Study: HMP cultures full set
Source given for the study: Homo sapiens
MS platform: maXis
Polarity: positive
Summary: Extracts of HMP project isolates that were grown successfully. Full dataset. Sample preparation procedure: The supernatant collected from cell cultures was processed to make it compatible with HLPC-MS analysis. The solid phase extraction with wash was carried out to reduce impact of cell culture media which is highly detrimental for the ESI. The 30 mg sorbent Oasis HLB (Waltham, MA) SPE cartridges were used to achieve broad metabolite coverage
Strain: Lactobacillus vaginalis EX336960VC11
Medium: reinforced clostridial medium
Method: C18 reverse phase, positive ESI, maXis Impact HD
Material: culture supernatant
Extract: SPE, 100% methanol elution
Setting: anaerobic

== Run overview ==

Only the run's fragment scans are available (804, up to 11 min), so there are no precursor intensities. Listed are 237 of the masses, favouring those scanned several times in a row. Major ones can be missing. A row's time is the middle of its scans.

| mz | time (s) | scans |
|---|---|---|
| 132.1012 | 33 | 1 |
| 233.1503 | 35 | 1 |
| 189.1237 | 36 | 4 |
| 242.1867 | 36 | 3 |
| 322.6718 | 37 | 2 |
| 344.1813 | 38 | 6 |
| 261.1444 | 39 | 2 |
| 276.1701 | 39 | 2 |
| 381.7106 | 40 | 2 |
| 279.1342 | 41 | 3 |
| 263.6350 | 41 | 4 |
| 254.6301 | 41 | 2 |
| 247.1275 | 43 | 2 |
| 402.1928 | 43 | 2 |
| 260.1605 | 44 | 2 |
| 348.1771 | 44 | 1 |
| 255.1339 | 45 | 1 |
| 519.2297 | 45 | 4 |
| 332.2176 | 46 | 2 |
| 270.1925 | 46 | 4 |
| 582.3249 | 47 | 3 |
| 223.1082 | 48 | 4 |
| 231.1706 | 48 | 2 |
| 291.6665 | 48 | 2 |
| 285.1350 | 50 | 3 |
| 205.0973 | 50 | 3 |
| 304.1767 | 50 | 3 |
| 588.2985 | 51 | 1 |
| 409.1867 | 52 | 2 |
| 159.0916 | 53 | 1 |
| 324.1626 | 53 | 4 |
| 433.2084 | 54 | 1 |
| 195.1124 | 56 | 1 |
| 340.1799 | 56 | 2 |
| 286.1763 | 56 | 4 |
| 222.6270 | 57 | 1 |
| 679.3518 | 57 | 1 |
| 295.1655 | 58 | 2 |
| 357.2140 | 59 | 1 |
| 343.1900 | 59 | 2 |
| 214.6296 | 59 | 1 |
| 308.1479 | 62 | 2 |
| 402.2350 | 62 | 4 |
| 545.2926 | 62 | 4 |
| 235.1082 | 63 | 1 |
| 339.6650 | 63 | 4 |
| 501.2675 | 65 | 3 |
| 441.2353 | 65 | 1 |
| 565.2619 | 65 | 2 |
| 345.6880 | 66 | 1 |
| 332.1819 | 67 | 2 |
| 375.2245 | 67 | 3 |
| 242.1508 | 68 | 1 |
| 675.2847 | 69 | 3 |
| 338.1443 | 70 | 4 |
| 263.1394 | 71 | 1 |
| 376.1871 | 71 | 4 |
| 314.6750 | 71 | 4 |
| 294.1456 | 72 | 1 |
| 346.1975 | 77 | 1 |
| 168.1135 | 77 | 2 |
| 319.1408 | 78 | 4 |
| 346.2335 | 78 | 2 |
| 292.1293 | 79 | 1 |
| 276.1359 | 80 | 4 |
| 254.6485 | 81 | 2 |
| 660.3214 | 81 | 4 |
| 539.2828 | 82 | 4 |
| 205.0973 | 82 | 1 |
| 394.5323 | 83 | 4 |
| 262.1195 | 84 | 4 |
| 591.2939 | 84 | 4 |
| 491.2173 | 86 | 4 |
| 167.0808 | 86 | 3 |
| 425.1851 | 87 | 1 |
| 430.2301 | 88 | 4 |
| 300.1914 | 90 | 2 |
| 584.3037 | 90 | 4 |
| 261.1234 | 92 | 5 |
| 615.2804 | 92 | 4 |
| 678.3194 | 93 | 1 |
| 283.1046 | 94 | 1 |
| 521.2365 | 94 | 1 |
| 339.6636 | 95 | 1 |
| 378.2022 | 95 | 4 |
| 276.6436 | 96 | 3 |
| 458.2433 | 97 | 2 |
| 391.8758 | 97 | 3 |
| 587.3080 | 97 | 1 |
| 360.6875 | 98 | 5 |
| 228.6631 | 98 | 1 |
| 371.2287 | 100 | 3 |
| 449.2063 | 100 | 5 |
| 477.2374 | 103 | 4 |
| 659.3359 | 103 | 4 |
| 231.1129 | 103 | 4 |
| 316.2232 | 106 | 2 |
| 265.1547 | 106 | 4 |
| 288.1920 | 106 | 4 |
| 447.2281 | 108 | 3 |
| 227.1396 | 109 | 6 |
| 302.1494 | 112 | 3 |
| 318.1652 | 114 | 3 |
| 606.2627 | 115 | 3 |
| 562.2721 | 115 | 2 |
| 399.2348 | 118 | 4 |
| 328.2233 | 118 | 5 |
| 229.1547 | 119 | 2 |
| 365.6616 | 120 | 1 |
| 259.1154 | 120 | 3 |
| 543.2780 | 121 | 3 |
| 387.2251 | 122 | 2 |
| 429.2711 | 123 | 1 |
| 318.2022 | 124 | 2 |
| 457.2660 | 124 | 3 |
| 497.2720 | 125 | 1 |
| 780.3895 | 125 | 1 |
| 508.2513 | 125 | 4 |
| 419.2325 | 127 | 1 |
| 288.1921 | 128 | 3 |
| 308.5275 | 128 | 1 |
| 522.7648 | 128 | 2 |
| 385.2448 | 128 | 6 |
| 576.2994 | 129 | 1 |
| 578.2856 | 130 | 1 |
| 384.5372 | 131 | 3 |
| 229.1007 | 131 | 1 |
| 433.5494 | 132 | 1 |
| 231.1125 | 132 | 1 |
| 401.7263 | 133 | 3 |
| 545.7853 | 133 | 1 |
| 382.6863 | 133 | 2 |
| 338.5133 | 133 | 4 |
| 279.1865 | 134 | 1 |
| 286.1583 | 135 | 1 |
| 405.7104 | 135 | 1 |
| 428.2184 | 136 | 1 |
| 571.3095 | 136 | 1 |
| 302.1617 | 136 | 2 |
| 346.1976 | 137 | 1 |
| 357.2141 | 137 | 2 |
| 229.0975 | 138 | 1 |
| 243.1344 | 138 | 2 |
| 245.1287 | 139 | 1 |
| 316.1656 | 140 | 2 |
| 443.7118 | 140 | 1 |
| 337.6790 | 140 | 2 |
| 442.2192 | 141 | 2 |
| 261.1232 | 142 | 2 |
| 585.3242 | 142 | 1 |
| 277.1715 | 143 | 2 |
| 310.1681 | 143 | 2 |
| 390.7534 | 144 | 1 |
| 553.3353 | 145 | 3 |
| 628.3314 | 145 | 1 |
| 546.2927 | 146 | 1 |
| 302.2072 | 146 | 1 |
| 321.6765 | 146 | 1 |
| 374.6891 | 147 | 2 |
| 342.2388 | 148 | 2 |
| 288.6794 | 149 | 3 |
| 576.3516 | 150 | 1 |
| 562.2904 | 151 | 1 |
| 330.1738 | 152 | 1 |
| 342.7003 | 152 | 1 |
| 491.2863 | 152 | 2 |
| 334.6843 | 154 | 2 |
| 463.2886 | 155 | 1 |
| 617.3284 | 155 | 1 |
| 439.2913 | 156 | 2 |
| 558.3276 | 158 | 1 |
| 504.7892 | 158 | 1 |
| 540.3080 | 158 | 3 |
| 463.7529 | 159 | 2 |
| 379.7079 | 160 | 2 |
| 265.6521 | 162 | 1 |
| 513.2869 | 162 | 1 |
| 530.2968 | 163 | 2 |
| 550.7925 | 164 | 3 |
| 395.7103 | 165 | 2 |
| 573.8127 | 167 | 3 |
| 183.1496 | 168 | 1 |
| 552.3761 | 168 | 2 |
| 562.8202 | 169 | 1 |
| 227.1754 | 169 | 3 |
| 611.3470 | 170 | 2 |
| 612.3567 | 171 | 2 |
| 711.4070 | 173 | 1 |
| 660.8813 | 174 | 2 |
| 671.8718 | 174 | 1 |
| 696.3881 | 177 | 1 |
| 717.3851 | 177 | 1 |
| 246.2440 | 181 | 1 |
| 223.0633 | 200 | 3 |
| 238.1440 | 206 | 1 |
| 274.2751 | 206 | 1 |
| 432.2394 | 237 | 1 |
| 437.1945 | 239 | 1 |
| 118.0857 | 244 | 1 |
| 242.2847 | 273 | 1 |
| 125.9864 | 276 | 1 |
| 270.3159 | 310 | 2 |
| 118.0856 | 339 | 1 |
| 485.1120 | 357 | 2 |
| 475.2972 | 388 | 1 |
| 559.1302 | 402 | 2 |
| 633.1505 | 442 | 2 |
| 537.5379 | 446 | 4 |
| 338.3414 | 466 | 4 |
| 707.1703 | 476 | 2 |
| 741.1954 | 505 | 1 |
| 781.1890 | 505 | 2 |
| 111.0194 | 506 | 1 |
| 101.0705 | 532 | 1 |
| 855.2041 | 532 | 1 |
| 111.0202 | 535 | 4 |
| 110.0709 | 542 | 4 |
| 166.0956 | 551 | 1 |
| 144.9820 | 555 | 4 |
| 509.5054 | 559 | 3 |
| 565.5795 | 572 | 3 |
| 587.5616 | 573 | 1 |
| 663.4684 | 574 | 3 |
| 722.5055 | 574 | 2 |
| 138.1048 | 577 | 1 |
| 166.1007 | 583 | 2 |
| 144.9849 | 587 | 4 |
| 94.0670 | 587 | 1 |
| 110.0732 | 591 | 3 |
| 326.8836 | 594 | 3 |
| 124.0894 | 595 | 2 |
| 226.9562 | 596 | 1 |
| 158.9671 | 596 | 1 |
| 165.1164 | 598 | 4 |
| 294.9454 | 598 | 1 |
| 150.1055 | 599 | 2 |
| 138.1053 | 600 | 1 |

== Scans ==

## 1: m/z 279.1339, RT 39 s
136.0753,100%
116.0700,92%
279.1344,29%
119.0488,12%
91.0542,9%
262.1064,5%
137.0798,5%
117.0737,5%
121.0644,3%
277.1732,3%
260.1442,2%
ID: Level 2: tyrosyl-proline | C14H18N2O4 | [M+H]+ | NC(Cc1ccc(O)cc1)C(=O)N1CCCC1C(=O)O. Class: Organic acids and derivatives > Carboxylic acids and derivatives.
Peak formulas, by exact mass:
  279.1344: C14H19N2O4+ precursor
  262.1064: C14H16NO4+
  136.0753: C8H10NO+ tyrosine immonium
  121.0644: C8H9O+
  119.0488: C8H7O+
  116.0700: C5H10NO2+ (piece *N1CCCC1C(=O)O)
  91.0542: C7H7+ benzyl/tropylium

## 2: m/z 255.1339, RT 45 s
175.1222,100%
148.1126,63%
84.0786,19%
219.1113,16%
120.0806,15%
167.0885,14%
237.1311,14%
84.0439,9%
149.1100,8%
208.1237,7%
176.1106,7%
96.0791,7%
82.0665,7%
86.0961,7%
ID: [M+H]+ of C12H18N2O4; a weak lead is pyrraline, NC(CCCCn1c(C=O)ccc1CO)C(=O)O or something close to it. Likely class: Carboxylic acids and derivatives.
Possible structures for C12H18N2O4 [M+H]+ (probability):
  pyrraline, NC(CCCCn1c(C=O)ccc1CO)C(=O)O: 0.41
  other: 0.59
Peak formulas, by exact mass:
  219.1113: C12H15N2O2+
  175.1222: C11H15N2+
  148.1126: C10H14N+
  120.0806: C8H10N+
  86.0961: C5H12N+
  84.0439: C4H6NO+

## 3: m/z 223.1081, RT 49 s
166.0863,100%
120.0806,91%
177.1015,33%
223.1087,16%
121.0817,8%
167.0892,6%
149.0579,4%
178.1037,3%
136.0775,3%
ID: Neutral formula C11H14N2O3 ([M+H]+); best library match Glycyl-L-phenylalanine, SMILES NCC(=O)NC(Cc1ccccc1)C(=O)O. Compound class: Organic acids and derivatives > Carboxylic acids and derivatives.
Peak formulas, by exact mass:
  223.1087: C11H15N2O3+ precursor
  177.1015: C10H13N2O+
  166.0863: C9H12NO2+ (piece *NC(Cc1ccccc1)C(=O)O)
  120.0806: C8H10N+ phenylalanine immonium

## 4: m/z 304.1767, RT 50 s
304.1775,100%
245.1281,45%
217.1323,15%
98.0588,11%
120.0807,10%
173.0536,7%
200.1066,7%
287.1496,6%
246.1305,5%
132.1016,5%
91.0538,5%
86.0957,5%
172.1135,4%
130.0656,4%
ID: [M+H]+ of C15H21N5O2; probably N=C(N)NCCCC1NC(=O)C(Cc2ccccc2)NC1=O or a near isomer. Likely class: Carboxylic acids and derivatives.
Peak formulas, by exact mass:
  304.1775: C15H22N5O2+ precursor
  287.1496: C15H19N4O2+
  245.1281: C14H17N2O2+
  217.1323: C13H17N2O+
  200.1066: C13H14NO+
  132.1016: C6H14NO2+
  130.0656: C9H8N+
  120.0807: C8H10N+
  98.0588: C5H8NO+
  91.0538: C7H7+
  86.0957: C5H12N+

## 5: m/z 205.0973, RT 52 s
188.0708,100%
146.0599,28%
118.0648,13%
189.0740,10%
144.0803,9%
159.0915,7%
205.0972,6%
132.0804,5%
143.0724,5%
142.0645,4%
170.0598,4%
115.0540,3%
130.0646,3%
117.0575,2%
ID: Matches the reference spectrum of Tryptophan. Formula C11H12N2O2, ion [M+H]+, structure NC(Cc1c[nH]c2ccccc12)C(=O)O. Alternative with the same formula: O=C(O)CNCc1c[nH]c2ccccc12. Class: Organoheterocyclic compounds / Indoles and derivatives.
Peak formulas, by exact mass:
  205.0972: C11H13N2O2+ precursor
  188.0708: C11H10NO2+
  170.0598: C11H8NO+
  159.0915: C10H11N2+
  146.0599: C9H8NO+
  144.0803: C10H10N+
  142.0645: C10H8N+
  132.0804: C9H10N+
  130.0646: C9H8N+
  118.0648: C8H8N+
  115.0540: C9H7+

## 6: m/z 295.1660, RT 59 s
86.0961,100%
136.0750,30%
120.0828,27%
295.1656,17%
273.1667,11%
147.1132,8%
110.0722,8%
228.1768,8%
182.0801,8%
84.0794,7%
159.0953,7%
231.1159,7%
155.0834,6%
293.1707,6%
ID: [M+H]+ of C15H22N2O4; a weak lead is H-Leu-Tyr-OH, CC(C)CC(N)C(=O)NC(Cc1ccc(O)cc1)C(=O)O or something close to it. Likely class: Carboxylic acids and derivatives.
Possible structures for C15H22N2O4 [M+H]+ (probability):
  H-Leu-Tyr-OH, CC(C)CC(N)C(=O)NC(Cc1ccc(O)cc1)C(=O)O: 0.15
  other: 0.85
Peak formulas, by exact mass:
  295.1656: C15H23N2O4+ precursor
  182.0801: C9H12NO3+
  147.1132: C6H15N2O2+
  136.0750: C8H10NO+
  86.0961: C5H12N+
  84.0794: C5H10N+

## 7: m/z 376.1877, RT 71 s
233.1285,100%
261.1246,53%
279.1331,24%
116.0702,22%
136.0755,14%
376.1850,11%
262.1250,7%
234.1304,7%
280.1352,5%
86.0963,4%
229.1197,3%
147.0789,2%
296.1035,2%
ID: [M+H]+ of C19H25N3O5; probably Pro-Tyr-Pro, O=C(NC(Cc1ccc(O)cc1)C(=O)N1CCCC1C(=O)O)C1CCCN1 or a near isomer.
Peak formulas, by exact mass:
  376.1850: C19H26N3O5+ precursor
  279.1331: C14H19N2O4+
  233.1285: C13H17N2O2+
  136.0755: C8H10NO+
  116.0702: C5H10NO2+
  86.0963: C5H12N+

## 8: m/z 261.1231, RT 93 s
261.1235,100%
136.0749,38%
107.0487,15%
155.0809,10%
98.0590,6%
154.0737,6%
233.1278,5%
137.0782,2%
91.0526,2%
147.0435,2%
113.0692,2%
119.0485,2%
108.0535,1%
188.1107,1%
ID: Tentative: cyclo(tyrosyl-prolyl) (C14H16N2O3, [M+H]+), O=C1C(Cc2ccc(O)cc2)N=C(O)C2CCCN12, or a close isomer. Belongs to Organic acids and derivatives > Carboxylic acids and derivatives.
Peak formulas, by exact mass:
  261.1235: C14H17N2O3+ precursor
  233.1278: C13H17N2O2+
  155.0809: C7H11N2O2+
  154.0737: C7H10N2O2+•
  147.0435: C9H7O2+
  136.0749: C8H10NO+
  119.0485: C8H7O+
  107.0487: C7H7O+
  98.0590: C5H8NO+

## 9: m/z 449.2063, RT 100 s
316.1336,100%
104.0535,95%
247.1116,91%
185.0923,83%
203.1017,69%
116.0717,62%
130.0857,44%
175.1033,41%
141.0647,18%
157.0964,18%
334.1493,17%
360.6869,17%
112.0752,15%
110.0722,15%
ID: [M+H]+ of C18H32N4O7S; probably CSCCC(NC(=O)C(NC(=O)C(N)C(C)O)C(C)O)C(=O)N1CCCC1C(=O)O or a near isomer. Likely class: Carboxylic acids and derivatives.
Peak formulas, by exact mass:
  247.1116: C10H19N2O3S+
  203.1017: C8H15N2O4+
  185.0923: C8H13N2O3+
  157.0964: C7H13N2O2+
  141.0647: C6H9N2O2+
  130.0857: C6H12NO2+
  112.0752: C6H10NO+
  104.0535: C4H10NS+

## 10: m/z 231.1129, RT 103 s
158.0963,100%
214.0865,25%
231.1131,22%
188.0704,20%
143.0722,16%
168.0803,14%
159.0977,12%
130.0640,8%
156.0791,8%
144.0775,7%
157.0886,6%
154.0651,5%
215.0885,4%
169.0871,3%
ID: Putatively Tetrahydroharman-3-carboxylic acid (C13H14N2O2, [M+H]+): CC1NC(C(=O)O)Cc2c1[nH]c1ccccc21. Compound class: Alkaloids and derivatives > Harmala alkaloids.
Peak formulas, by exact mass:
  231.1131: C13H15N2O2+ precursor
  214.0865: C13H12NO2+
  188.0704: C11H10NO2+
  168.0803: C12H10N+
  158.0963: C11H12N+
  156.0791: C11H10N+
  154.0651: C11H8N+
  143.0722: C10H9N+•
  130.0640: C9H8N+ indolylmethyl (quinolinium)

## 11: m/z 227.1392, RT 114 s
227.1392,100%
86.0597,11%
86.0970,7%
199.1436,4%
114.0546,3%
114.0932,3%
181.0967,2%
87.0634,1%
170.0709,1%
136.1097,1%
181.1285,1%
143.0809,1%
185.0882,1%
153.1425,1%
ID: cyclo(L-Leu-L-4-Hyp), C11H18N2O3, [M+H]+, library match (level 2). SMILES CC(C)CC1NC(=O)C2CC(O)CN2C1=O Stereochemistry is not determined. Class: Carboxylic acids and derivatives.
Peak formulas, by exact mass:
  227.1392: C11H19N2O3+ precursor
  199.1436: C10H19N2O2+
  143.0809: C6H11N2O2+
  114.0546: C5H8NO2+
  86.0970: C5H12N+
  86.0597: C4H8NO+

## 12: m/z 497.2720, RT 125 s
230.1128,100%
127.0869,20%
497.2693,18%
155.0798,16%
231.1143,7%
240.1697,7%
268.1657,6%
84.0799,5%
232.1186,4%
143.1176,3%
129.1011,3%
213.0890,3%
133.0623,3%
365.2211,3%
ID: [M+H]+ of C22H36N6O7; a weak lead is CCC(C)C(NC(=O)C1CCCN1C(=O)CN)C(=O)N1CCCC1C(=O)NC(CC(N)=O)C(=O)O or something close to it. Likely class: Polypeptides.
Peak formulas, by exact mass:
  497.2693: C22H37N6O7+ precursor
  268.1657: C13H22N3O3+
  240.1697: C12H22N3O2+
  230.1128: C9H16N3O4+
  155.0798: C5H9N5O+•
  127.0869: C6H11N2O+
  84.0799: C5H10N+

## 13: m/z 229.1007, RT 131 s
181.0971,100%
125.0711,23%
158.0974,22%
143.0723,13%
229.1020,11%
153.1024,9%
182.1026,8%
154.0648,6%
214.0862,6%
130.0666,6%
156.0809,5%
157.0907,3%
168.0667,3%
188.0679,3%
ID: [M+H]+ of C10H16N2O2S; a weak lead is cyclo(methionylpropyl), CSCCC1NC(=O)C2CCCN2C1=O or something close to it. Likely class: Carboxylic acids and derivatives.
Peak formulas, by exact mass:
  181.0971: C9H13N2O2+
  153.1024: C8H13N2O+
  143.0723: C10H9N+•
  125.0711: C6H9N2O+

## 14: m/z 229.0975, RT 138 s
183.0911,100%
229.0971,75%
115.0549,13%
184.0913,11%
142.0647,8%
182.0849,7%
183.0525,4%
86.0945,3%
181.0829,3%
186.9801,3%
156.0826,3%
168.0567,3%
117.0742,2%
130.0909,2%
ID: [M+H]+ of C13H12N2O2; best candidate, uncertain: CC1=NC(C(=O)O)Cc2c1[nH]c1ccccc21. This scan alone may not settle the call.
Possible structures for C13H12N2O2 [M+H]+ (probability):
  CC1=NC(C(=O)O)Cc2c1[nH]c1ccccc21: 0.56
  other: 0.44
Peak formulas, by exact mass:
  229.0971: C13H13N2O2+ precursor
  183.0911: C12H11N2+
  142.0647: C10H8N+
  115.0549: C9H7+

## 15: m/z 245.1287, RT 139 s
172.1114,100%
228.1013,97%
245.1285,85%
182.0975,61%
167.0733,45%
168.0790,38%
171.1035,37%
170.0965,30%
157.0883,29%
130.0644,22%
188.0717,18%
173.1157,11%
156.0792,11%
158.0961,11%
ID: [M+H]+ of C14H16N2O2; a weak lead is CC1(C)NC(C(=O)O)Cc2c1[nH]c1ccccc21 or something close to it.
Possible structures for C14H16N2O2 [M+H]+ (probability):
  CC1(C)NC(C(=O)O)Cc2c1[nH]c1ccccc21: 0.36
  CCC1NC(C(=O)O)Cc2c1[nH]c1ccccc21: 0.18
  other: 0.46
Peak formulas, by exact mass:
  245.1285: C14H17N2O2+ precursor
  228.1013: C14H14NO2+
  172.1114: C12H14N+
  171.1035: C12H13N+•
  170.0965: C12H12N+
  168.0790: C12H10N+
  167.0733: C12H9N+•
  158.0961: C11H12N+
  157.0883: C11H11N+•
  156.0792: C11H10N+
  130.0644: C9H8N+

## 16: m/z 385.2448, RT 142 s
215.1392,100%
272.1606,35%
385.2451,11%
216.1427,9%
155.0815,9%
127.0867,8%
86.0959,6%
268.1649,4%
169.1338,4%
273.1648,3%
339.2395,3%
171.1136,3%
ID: Ion C18H33N4O5+, likely [M+H]+ of C18H32N4O5; structure open. Likely class: Polypeptides.
Possible structures for C18H32N4O5 [M+H]+ (probability):
  CCC(C)C(N)C(=O)NCC(=O)N1CCCC1C(=O)NC(C(=O)O)C(C)C (in silico): 0.11
  CC(C)CC(N)C(=O)NCC(=O)N1CCCC1C(=O)NC(C(=O)O)C(C)C (in silico): 0.11
  other: 0.78
Peak formulas, by exact mass:
  385.2451: C18H33N4O5+ precursor
  272.1606: C12H22N3O4+
  215.1392: C10H19N2O3+
  155.0815: C7H11N2O2+
  127.0867: C6H11N2O+
  86.0959: C5H12N+

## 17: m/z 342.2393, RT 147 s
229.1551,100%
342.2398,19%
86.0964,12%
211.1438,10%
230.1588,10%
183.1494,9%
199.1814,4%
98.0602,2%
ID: [M+H]+ of C17H31N3O4: diprotin A, CCC(C)C(N)C(=O)N1CCCC1C(=O)NC(C(=O)O)C(C)CC, or an isomer much like it. Likely class: Carboxylic acids and derivatives.
Possible structures for C17H31N3O4 [M+H]+ (probability):
  diprotin A, CCC(C)C(N)C(=O)N1CCCC1C(=O)NC(C(=O)O)C(C)CC: 0.20
  Leu-Pro-Ile, CCC(C)C(NC(=O)C1CCCN1C(=O)C(N)CC(C)C)C(=O)O: 0.07
  Ile-Pro-Leu, CCC(C)C(N)C(=O)N1CCCC1C(=O)NC(CC(C)C)C(=O)O: 0.06
  Leu-Pro-Leu, CC(C)CC(N)C(=O)N1CCCC1C(=O)NC(CC(C)C)C(=O)O: 0.05
  other: 0.62
Peak formulas, by exact mass:
  342.2398: C17H32N3O4+ precursor
  229.1551: C11H21N2O3+
  211.1438: C11H19N2O2+
  199.1814: C11H23N2O+
  183.1494: C10H19N2O+
  86.0964: C5H12N+

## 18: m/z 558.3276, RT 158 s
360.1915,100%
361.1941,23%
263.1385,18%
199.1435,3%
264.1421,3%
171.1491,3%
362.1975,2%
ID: [M+H]+ of C29H43N5O6; probably CC(C)C(N)C(=O)NC(C(=O)N1CCCC1C(=O)N1CCCC1C(=O)NC(Cc1ccccc1)C(=O)O)C(C)C or a near isomer. Likely class: Polypeptides.
Peak formulas, by exact mass:
  360.1915: C19H26N3O4+
  263.1385: C14H19N2O3+

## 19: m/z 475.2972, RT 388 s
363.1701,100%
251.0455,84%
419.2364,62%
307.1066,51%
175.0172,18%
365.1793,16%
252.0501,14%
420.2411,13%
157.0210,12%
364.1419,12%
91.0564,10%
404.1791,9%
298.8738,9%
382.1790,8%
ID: [M+H]+ of C28H43O4P; best candidate, uncertain: bis(2,4-ditert-butylphenyl) hydrogen phosphate, CC(C)(C)c1ccc(OP(=O)(O)Oc2ccc(C(C)(C)C)cc2C(C)(C)C)c(C(C)(C)C)c1. Likely class: Organic phosphoric acids and derivatives.
Possible structures for C28H43O4P [M+H]+ (probability):
  bis(2,4-ditert-butylphenyl) hydrogen phosphate, CC(C)(C)c1ccc(OP(=O)(O)Oc2ccc(C(C)(C)C)cc2C(C)(C)C)c(C(C)(C)C)c1: 0.51
  other: 0.49
Peak formulas, by exact mass:
  419.2364: C24H36O4P+
  363.1701: C20H28O4P+
  307.1066: C16H20O4P+
  251.0455: C12H12O4P+

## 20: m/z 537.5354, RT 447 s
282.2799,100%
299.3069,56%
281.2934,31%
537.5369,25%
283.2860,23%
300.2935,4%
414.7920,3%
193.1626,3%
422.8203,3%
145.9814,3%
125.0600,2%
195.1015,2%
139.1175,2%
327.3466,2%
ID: [M+H]+ of C34H68N2O2; a weak lead is N-[2-(hexadecanoylamino)ethyl]hexadecanamide, CCCCCCCCCCCCCCCC(=O)NCCNC(=O)CCCCCCCCCCCCCCC or something close to it. Likely class: Fatty Acyls.
Peak formulas, by exact mass:
  537.5369: C34H69N2O2+ precursor
  299.3069: C18H39N2O+
  282.2799: C18H36NO+
  281.2934: C18H37N2+

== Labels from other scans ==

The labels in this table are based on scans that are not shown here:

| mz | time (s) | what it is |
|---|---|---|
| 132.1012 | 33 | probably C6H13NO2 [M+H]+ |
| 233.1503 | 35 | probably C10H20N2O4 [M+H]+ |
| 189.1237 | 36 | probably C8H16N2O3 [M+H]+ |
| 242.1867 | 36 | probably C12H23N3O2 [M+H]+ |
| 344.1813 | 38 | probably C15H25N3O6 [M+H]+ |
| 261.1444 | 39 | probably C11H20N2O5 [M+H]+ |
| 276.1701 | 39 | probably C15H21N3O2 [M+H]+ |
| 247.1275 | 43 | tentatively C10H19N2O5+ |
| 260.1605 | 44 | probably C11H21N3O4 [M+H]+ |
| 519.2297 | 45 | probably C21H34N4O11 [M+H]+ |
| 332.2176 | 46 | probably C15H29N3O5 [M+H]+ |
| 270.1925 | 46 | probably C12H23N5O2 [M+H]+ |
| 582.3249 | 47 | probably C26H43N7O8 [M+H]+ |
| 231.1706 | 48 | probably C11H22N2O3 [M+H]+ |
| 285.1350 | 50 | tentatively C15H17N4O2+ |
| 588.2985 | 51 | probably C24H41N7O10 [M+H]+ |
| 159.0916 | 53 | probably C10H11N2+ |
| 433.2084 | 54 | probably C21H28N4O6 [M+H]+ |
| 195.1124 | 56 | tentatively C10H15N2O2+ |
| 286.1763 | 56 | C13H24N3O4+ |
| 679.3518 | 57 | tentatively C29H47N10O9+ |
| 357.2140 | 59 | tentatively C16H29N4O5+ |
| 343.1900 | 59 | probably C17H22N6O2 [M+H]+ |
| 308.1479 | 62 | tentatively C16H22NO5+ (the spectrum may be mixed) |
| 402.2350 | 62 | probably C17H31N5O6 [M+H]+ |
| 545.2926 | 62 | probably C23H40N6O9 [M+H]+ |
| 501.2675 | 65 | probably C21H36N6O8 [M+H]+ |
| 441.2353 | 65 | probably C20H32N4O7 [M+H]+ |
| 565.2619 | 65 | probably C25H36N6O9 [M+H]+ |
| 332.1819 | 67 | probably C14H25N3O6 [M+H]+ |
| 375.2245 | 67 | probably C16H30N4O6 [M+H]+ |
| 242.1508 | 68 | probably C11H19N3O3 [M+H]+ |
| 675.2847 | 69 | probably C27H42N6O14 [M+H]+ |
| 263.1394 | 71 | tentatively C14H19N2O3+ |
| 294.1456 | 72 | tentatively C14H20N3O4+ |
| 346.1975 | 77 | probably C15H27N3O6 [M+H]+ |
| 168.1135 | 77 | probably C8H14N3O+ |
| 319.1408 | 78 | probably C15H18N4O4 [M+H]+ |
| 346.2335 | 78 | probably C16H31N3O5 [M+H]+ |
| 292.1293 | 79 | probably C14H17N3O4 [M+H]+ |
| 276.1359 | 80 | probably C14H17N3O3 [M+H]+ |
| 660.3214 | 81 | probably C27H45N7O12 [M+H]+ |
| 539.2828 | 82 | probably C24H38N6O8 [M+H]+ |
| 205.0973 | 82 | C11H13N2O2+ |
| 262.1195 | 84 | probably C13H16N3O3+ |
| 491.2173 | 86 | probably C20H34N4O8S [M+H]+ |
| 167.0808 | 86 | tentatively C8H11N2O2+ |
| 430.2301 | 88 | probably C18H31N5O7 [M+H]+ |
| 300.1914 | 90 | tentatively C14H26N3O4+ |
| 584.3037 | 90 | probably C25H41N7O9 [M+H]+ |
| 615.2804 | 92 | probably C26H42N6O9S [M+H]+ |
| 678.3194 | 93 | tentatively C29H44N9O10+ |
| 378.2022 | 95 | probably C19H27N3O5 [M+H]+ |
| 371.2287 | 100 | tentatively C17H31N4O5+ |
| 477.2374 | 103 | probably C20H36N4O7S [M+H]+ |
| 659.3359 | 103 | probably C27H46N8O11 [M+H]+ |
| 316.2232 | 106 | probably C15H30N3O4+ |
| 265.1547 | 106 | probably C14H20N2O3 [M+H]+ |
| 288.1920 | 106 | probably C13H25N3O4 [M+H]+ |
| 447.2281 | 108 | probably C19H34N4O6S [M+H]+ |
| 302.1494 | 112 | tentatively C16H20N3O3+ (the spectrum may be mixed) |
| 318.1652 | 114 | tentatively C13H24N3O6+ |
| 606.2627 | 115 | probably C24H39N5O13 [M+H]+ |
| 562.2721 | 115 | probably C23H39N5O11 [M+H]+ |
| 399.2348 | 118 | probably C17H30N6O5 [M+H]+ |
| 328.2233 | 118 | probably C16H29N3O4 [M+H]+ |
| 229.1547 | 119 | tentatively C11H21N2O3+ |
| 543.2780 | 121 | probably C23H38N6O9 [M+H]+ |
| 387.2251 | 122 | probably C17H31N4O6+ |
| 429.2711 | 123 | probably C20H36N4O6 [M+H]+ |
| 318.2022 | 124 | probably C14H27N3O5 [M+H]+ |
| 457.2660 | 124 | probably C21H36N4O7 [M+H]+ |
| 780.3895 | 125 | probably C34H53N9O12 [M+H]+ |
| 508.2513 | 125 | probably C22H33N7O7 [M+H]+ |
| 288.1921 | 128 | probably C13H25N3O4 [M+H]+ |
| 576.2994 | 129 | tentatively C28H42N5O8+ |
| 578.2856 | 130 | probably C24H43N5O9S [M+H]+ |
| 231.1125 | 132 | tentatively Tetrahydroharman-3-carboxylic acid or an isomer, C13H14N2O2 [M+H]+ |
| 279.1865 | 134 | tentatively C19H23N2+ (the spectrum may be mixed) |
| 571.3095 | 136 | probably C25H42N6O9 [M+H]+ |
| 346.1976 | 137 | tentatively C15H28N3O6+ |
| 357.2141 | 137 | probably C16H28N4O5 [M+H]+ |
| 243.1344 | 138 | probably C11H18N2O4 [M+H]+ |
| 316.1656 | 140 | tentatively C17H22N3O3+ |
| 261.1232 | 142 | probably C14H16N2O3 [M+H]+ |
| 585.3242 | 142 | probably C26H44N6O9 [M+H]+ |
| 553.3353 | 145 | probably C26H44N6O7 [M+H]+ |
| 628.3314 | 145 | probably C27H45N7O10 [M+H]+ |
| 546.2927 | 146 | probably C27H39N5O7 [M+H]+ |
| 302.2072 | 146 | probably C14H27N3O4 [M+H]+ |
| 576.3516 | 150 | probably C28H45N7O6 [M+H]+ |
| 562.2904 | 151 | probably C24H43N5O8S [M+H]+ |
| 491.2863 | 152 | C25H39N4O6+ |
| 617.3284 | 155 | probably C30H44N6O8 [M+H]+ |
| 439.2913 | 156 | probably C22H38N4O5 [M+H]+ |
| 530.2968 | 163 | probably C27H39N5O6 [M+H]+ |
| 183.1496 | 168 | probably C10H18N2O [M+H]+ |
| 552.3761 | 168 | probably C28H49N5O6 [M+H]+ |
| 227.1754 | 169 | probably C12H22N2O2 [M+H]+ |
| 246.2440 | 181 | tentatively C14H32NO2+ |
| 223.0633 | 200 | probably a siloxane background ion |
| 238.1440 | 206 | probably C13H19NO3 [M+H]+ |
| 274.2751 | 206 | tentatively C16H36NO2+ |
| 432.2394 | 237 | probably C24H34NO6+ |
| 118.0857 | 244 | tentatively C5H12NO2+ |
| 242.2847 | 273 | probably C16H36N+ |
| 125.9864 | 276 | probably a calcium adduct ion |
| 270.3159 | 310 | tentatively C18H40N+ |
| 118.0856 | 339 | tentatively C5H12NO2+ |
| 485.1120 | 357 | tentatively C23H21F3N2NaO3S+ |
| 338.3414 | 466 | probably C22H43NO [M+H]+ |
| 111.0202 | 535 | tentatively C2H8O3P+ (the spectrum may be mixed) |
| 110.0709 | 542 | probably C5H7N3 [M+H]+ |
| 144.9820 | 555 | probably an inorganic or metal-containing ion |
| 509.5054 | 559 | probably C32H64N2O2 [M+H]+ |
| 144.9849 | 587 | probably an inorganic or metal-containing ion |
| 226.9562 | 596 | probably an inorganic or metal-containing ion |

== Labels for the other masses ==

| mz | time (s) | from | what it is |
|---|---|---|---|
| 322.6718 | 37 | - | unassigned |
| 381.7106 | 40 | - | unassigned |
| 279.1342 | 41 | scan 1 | putatively tyrosyl-proline, C14H18N2O4 [M+H]+ |
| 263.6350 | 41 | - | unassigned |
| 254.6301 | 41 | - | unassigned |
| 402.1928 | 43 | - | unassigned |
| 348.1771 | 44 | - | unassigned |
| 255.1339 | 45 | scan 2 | tentatively pyrraline or an isomer, C12H18N2O4 [M+H]+ |
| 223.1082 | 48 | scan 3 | putatively Glycyl-L-phenylalanine, C11H14N2O3 [M+H]+ |
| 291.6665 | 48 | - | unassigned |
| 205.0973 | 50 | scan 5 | putatively Tryptophan or an isomer, C11H12N2O2 [M+H]+ |
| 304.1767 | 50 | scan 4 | likely N=C(N)NCCCC1NC(=O)C(Cc2ccccc2)NC1=O or an isomer, C15H21N5O2 [M+H]+ |
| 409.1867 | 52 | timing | probably [2M+H]+ of the molecule that gives 205.0973 (putatively Tryptophan or an isomer) |
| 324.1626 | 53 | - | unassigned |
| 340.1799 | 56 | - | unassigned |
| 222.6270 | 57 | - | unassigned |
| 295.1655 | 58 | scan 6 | tentatively H-Leu-Tyr-OH or an isomer, C15H22N2O4 [M+H]+ |
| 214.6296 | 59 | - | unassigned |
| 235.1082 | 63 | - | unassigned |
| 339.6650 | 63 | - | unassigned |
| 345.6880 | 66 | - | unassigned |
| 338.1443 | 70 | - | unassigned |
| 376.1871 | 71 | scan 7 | likely Pro-Tyr-Pro or an isomer, C19H25N3O5 [M+H]+ |
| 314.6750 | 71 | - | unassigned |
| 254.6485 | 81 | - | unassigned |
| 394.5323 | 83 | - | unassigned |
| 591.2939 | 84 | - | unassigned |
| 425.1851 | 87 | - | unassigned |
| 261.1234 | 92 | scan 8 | tentatively cyclo(tyrosyl-prolyl) or an isomer, C14H16N2O3 [M+H]+ |
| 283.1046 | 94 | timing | probably [M+Na]+ of the molecule that gives 261.1234 (tentatively cyclo(tyrosyl-prolyl) or an isomer) |
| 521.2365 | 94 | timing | probably [2M+H]+ of the molecule that gives 261.1234 (tentatively cyclo(tyrosyl-prolyl) or an isomer) |
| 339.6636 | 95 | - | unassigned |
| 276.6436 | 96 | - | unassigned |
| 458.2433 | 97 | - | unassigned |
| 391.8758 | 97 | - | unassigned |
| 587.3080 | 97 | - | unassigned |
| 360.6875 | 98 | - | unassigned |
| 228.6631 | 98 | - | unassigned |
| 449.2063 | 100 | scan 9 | likely CSCCC(NC(=O)C(NC(=O)C(N)C(C)O)C(C)O)C(=O)N1CCCC1C(=O)O or an isomer, C18H32N4O7S [M+H]+ |
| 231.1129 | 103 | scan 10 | putatively Tetrahydroharman-3-carboxylic acid, C13H14N2O2 [M+H]+ |
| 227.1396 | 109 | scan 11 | putatively cyclo(L-Leu-L-4-Hyp) or an isomer, C11H18N2O3 [M+H]+ |
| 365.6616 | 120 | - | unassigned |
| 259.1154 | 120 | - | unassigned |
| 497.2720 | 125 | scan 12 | tentatively CCC(C)C(NC(=O)C1CCCN1C(=O)CN)C(=O)N1CCCC1C(=O)NC(CC(N)=O)C(=O)O or an isomer, C22H36N6O7 [M+H]+ |
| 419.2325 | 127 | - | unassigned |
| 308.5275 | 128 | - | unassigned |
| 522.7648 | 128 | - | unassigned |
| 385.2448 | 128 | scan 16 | probably C18H32N4O5 [M+H]+ |
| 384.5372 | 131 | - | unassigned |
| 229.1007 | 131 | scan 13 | tentatively cyclo(methionylpropyl) or an isomer, C10H16N2O2S [M+H]+ |
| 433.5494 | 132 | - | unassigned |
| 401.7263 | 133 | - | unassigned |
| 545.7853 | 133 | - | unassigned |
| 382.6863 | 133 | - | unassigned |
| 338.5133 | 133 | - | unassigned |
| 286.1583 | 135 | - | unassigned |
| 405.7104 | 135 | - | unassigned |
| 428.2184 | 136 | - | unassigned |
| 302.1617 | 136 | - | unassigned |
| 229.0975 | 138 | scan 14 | tentatively CC1=NC(C(=O)O)Cc2c1[nH]c1ccccc21, C13H12N2O2 [M+H]+ |
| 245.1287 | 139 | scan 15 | tentatively CC1(C)NC(C(=O)O)Cc2c1[nH]c1ccccc21 or an isomer, C14H16N2O2 [M+H]+ |
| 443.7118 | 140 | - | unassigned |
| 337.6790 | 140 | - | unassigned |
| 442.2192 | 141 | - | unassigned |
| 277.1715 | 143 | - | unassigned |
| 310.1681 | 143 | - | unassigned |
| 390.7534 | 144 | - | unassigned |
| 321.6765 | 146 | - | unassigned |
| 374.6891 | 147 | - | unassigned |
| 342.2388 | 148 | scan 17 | diprotin A or an isomer, C17H31N3O4 [M+H]+ |
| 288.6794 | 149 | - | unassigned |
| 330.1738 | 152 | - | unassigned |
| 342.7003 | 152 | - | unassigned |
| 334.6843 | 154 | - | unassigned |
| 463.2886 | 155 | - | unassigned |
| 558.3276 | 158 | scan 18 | likely CC(C)C(N)C(=O)NC(C(=O)N1CCCC1C(=O)N1CCCC1C(=O)NC(Cc1ccccc1)C(=O)O)C(C)C or an isomer, C29H43N5O6 [M+H]+ |
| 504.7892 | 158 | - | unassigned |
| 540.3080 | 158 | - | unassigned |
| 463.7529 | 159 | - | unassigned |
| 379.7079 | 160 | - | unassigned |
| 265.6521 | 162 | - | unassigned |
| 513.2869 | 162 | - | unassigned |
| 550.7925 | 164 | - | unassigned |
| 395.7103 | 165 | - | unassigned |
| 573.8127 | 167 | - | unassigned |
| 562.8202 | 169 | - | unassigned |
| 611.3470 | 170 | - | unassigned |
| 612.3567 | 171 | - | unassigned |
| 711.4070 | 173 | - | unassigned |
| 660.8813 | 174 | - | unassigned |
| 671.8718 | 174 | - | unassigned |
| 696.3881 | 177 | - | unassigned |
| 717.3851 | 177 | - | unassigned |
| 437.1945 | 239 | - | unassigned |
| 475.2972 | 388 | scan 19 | tentatively bis(2,4-ditert-butylphenyl) hydrogen phosphate, C28H43O4P [M+H]+, usually a lab contaminant |
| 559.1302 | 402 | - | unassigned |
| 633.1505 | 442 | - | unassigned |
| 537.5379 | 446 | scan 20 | tentatively N-[2-(hexadecanoylamino)ethyl]hexadecanamide or an isomer, C34H68N2O2 [M+H]+, usually a lab contaminant |
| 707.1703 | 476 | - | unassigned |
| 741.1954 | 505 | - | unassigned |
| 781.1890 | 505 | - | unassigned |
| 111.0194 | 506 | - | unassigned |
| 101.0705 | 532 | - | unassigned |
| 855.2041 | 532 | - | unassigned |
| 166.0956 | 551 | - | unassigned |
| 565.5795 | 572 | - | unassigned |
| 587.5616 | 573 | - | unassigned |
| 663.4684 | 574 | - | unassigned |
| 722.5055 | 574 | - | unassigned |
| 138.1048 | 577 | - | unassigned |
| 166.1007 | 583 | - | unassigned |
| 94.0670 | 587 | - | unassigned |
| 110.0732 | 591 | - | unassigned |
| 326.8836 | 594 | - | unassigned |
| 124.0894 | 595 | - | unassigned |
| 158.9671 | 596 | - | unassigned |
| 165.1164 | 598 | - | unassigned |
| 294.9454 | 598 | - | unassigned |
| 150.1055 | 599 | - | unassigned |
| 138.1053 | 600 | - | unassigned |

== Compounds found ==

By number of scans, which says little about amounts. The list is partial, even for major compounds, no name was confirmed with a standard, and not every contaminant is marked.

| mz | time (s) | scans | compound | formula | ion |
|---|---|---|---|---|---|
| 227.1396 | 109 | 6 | putatively cyclo(L-Leu-L-4-Hyp) or an isomer | C11H18N2O3 | [M+H]+ |
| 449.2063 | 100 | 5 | likely CSCCC(NC(=O)C(NC(=O)C(N)C(C)O)C(C)O)C(=O)N1CCCC1C(=O)O or an isomer | C18H32N4O7S | [M+H]+ |
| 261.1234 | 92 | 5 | tentatively cyclo(tyrosyl-prolyl) or an isomer | C14H16N2O3 | [M+H]+ |
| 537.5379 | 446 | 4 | tentatively N-[2-(hexadecanoylamino)ethyl]hexadecanamide or an isomer, usually a lab contaminant | C34H68N2O2 | [M+H]+ |
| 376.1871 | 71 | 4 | likely Pro-Tyr-Pro or an isomer | C19H25N3O5 | [M+H]+ |
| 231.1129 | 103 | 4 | putatively Tetrahydroharman-3-carboxylic acid | C13H14N2O2 | [M+H]+ |
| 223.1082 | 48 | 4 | putatively Glycyl-L-phenylalanine | C11H14N2O3 | [M+H]+ |
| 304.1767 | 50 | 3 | likely N=C(N)NCCCC1NC(=O)C(Cc2ccccc2)NC1=O or an isomer | C15H21N5O2 | [M+H]+ |
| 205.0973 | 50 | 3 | putatively Tryptophan or an isomer | C11H12N2O2 | [M+H]+ |
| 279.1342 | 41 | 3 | putatively tyrosyl-proline | C14H18N2O4 | [M+H]+ |
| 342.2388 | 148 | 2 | diprotin A or an isomer | C17H31N3O4 | [M+H]+ |
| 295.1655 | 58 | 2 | tentatively H-Leu-Tyr-OH or an isomer | C15H22N2O4 | [M+H]+ |
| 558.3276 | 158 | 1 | likely CC(C)C(N)C(=O)NC(C(=O)N1CCCC1C(=O)N1CCCC1C(=O)NC(Cc1ccccc1)C(=O)O)C(C)C or an isomer | C29H43N5O6 | [M+H]+ |
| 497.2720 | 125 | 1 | tentatively CCC(C)C(NC(=O)C1CCCN1C(=O)CN)C(=O)N1CCCC1C(=O)NC(CC(N)=O)C(=O)O or an isomer | C22H36N6O7 | [M+H]+ |
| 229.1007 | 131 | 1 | tentatively cyclo(methionylpropyl) or an isomer | C10H16N2O2S | [M+H]+ |
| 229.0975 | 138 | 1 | tentatively CC1=NC(C(=O)O)Cc2c1[nH]c1ccccc21 | C13H12N2O2 | [M+H]+ |
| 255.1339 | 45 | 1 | tentatively pyrraline or an isomer | C12H18N2O4 | [M+H]+ |
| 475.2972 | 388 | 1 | tentatively bis(2,4-ditert-butylphenyl) hydrogen phosphate, usually a lab contaminant | C28H43O4P | [M+H]+ |
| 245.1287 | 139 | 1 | tentatively CC1(C)NC(C(=O)O)Cc2c1[nH]c1ccccc21 or an isomer | C14H16N2O2 | [M+H]+ |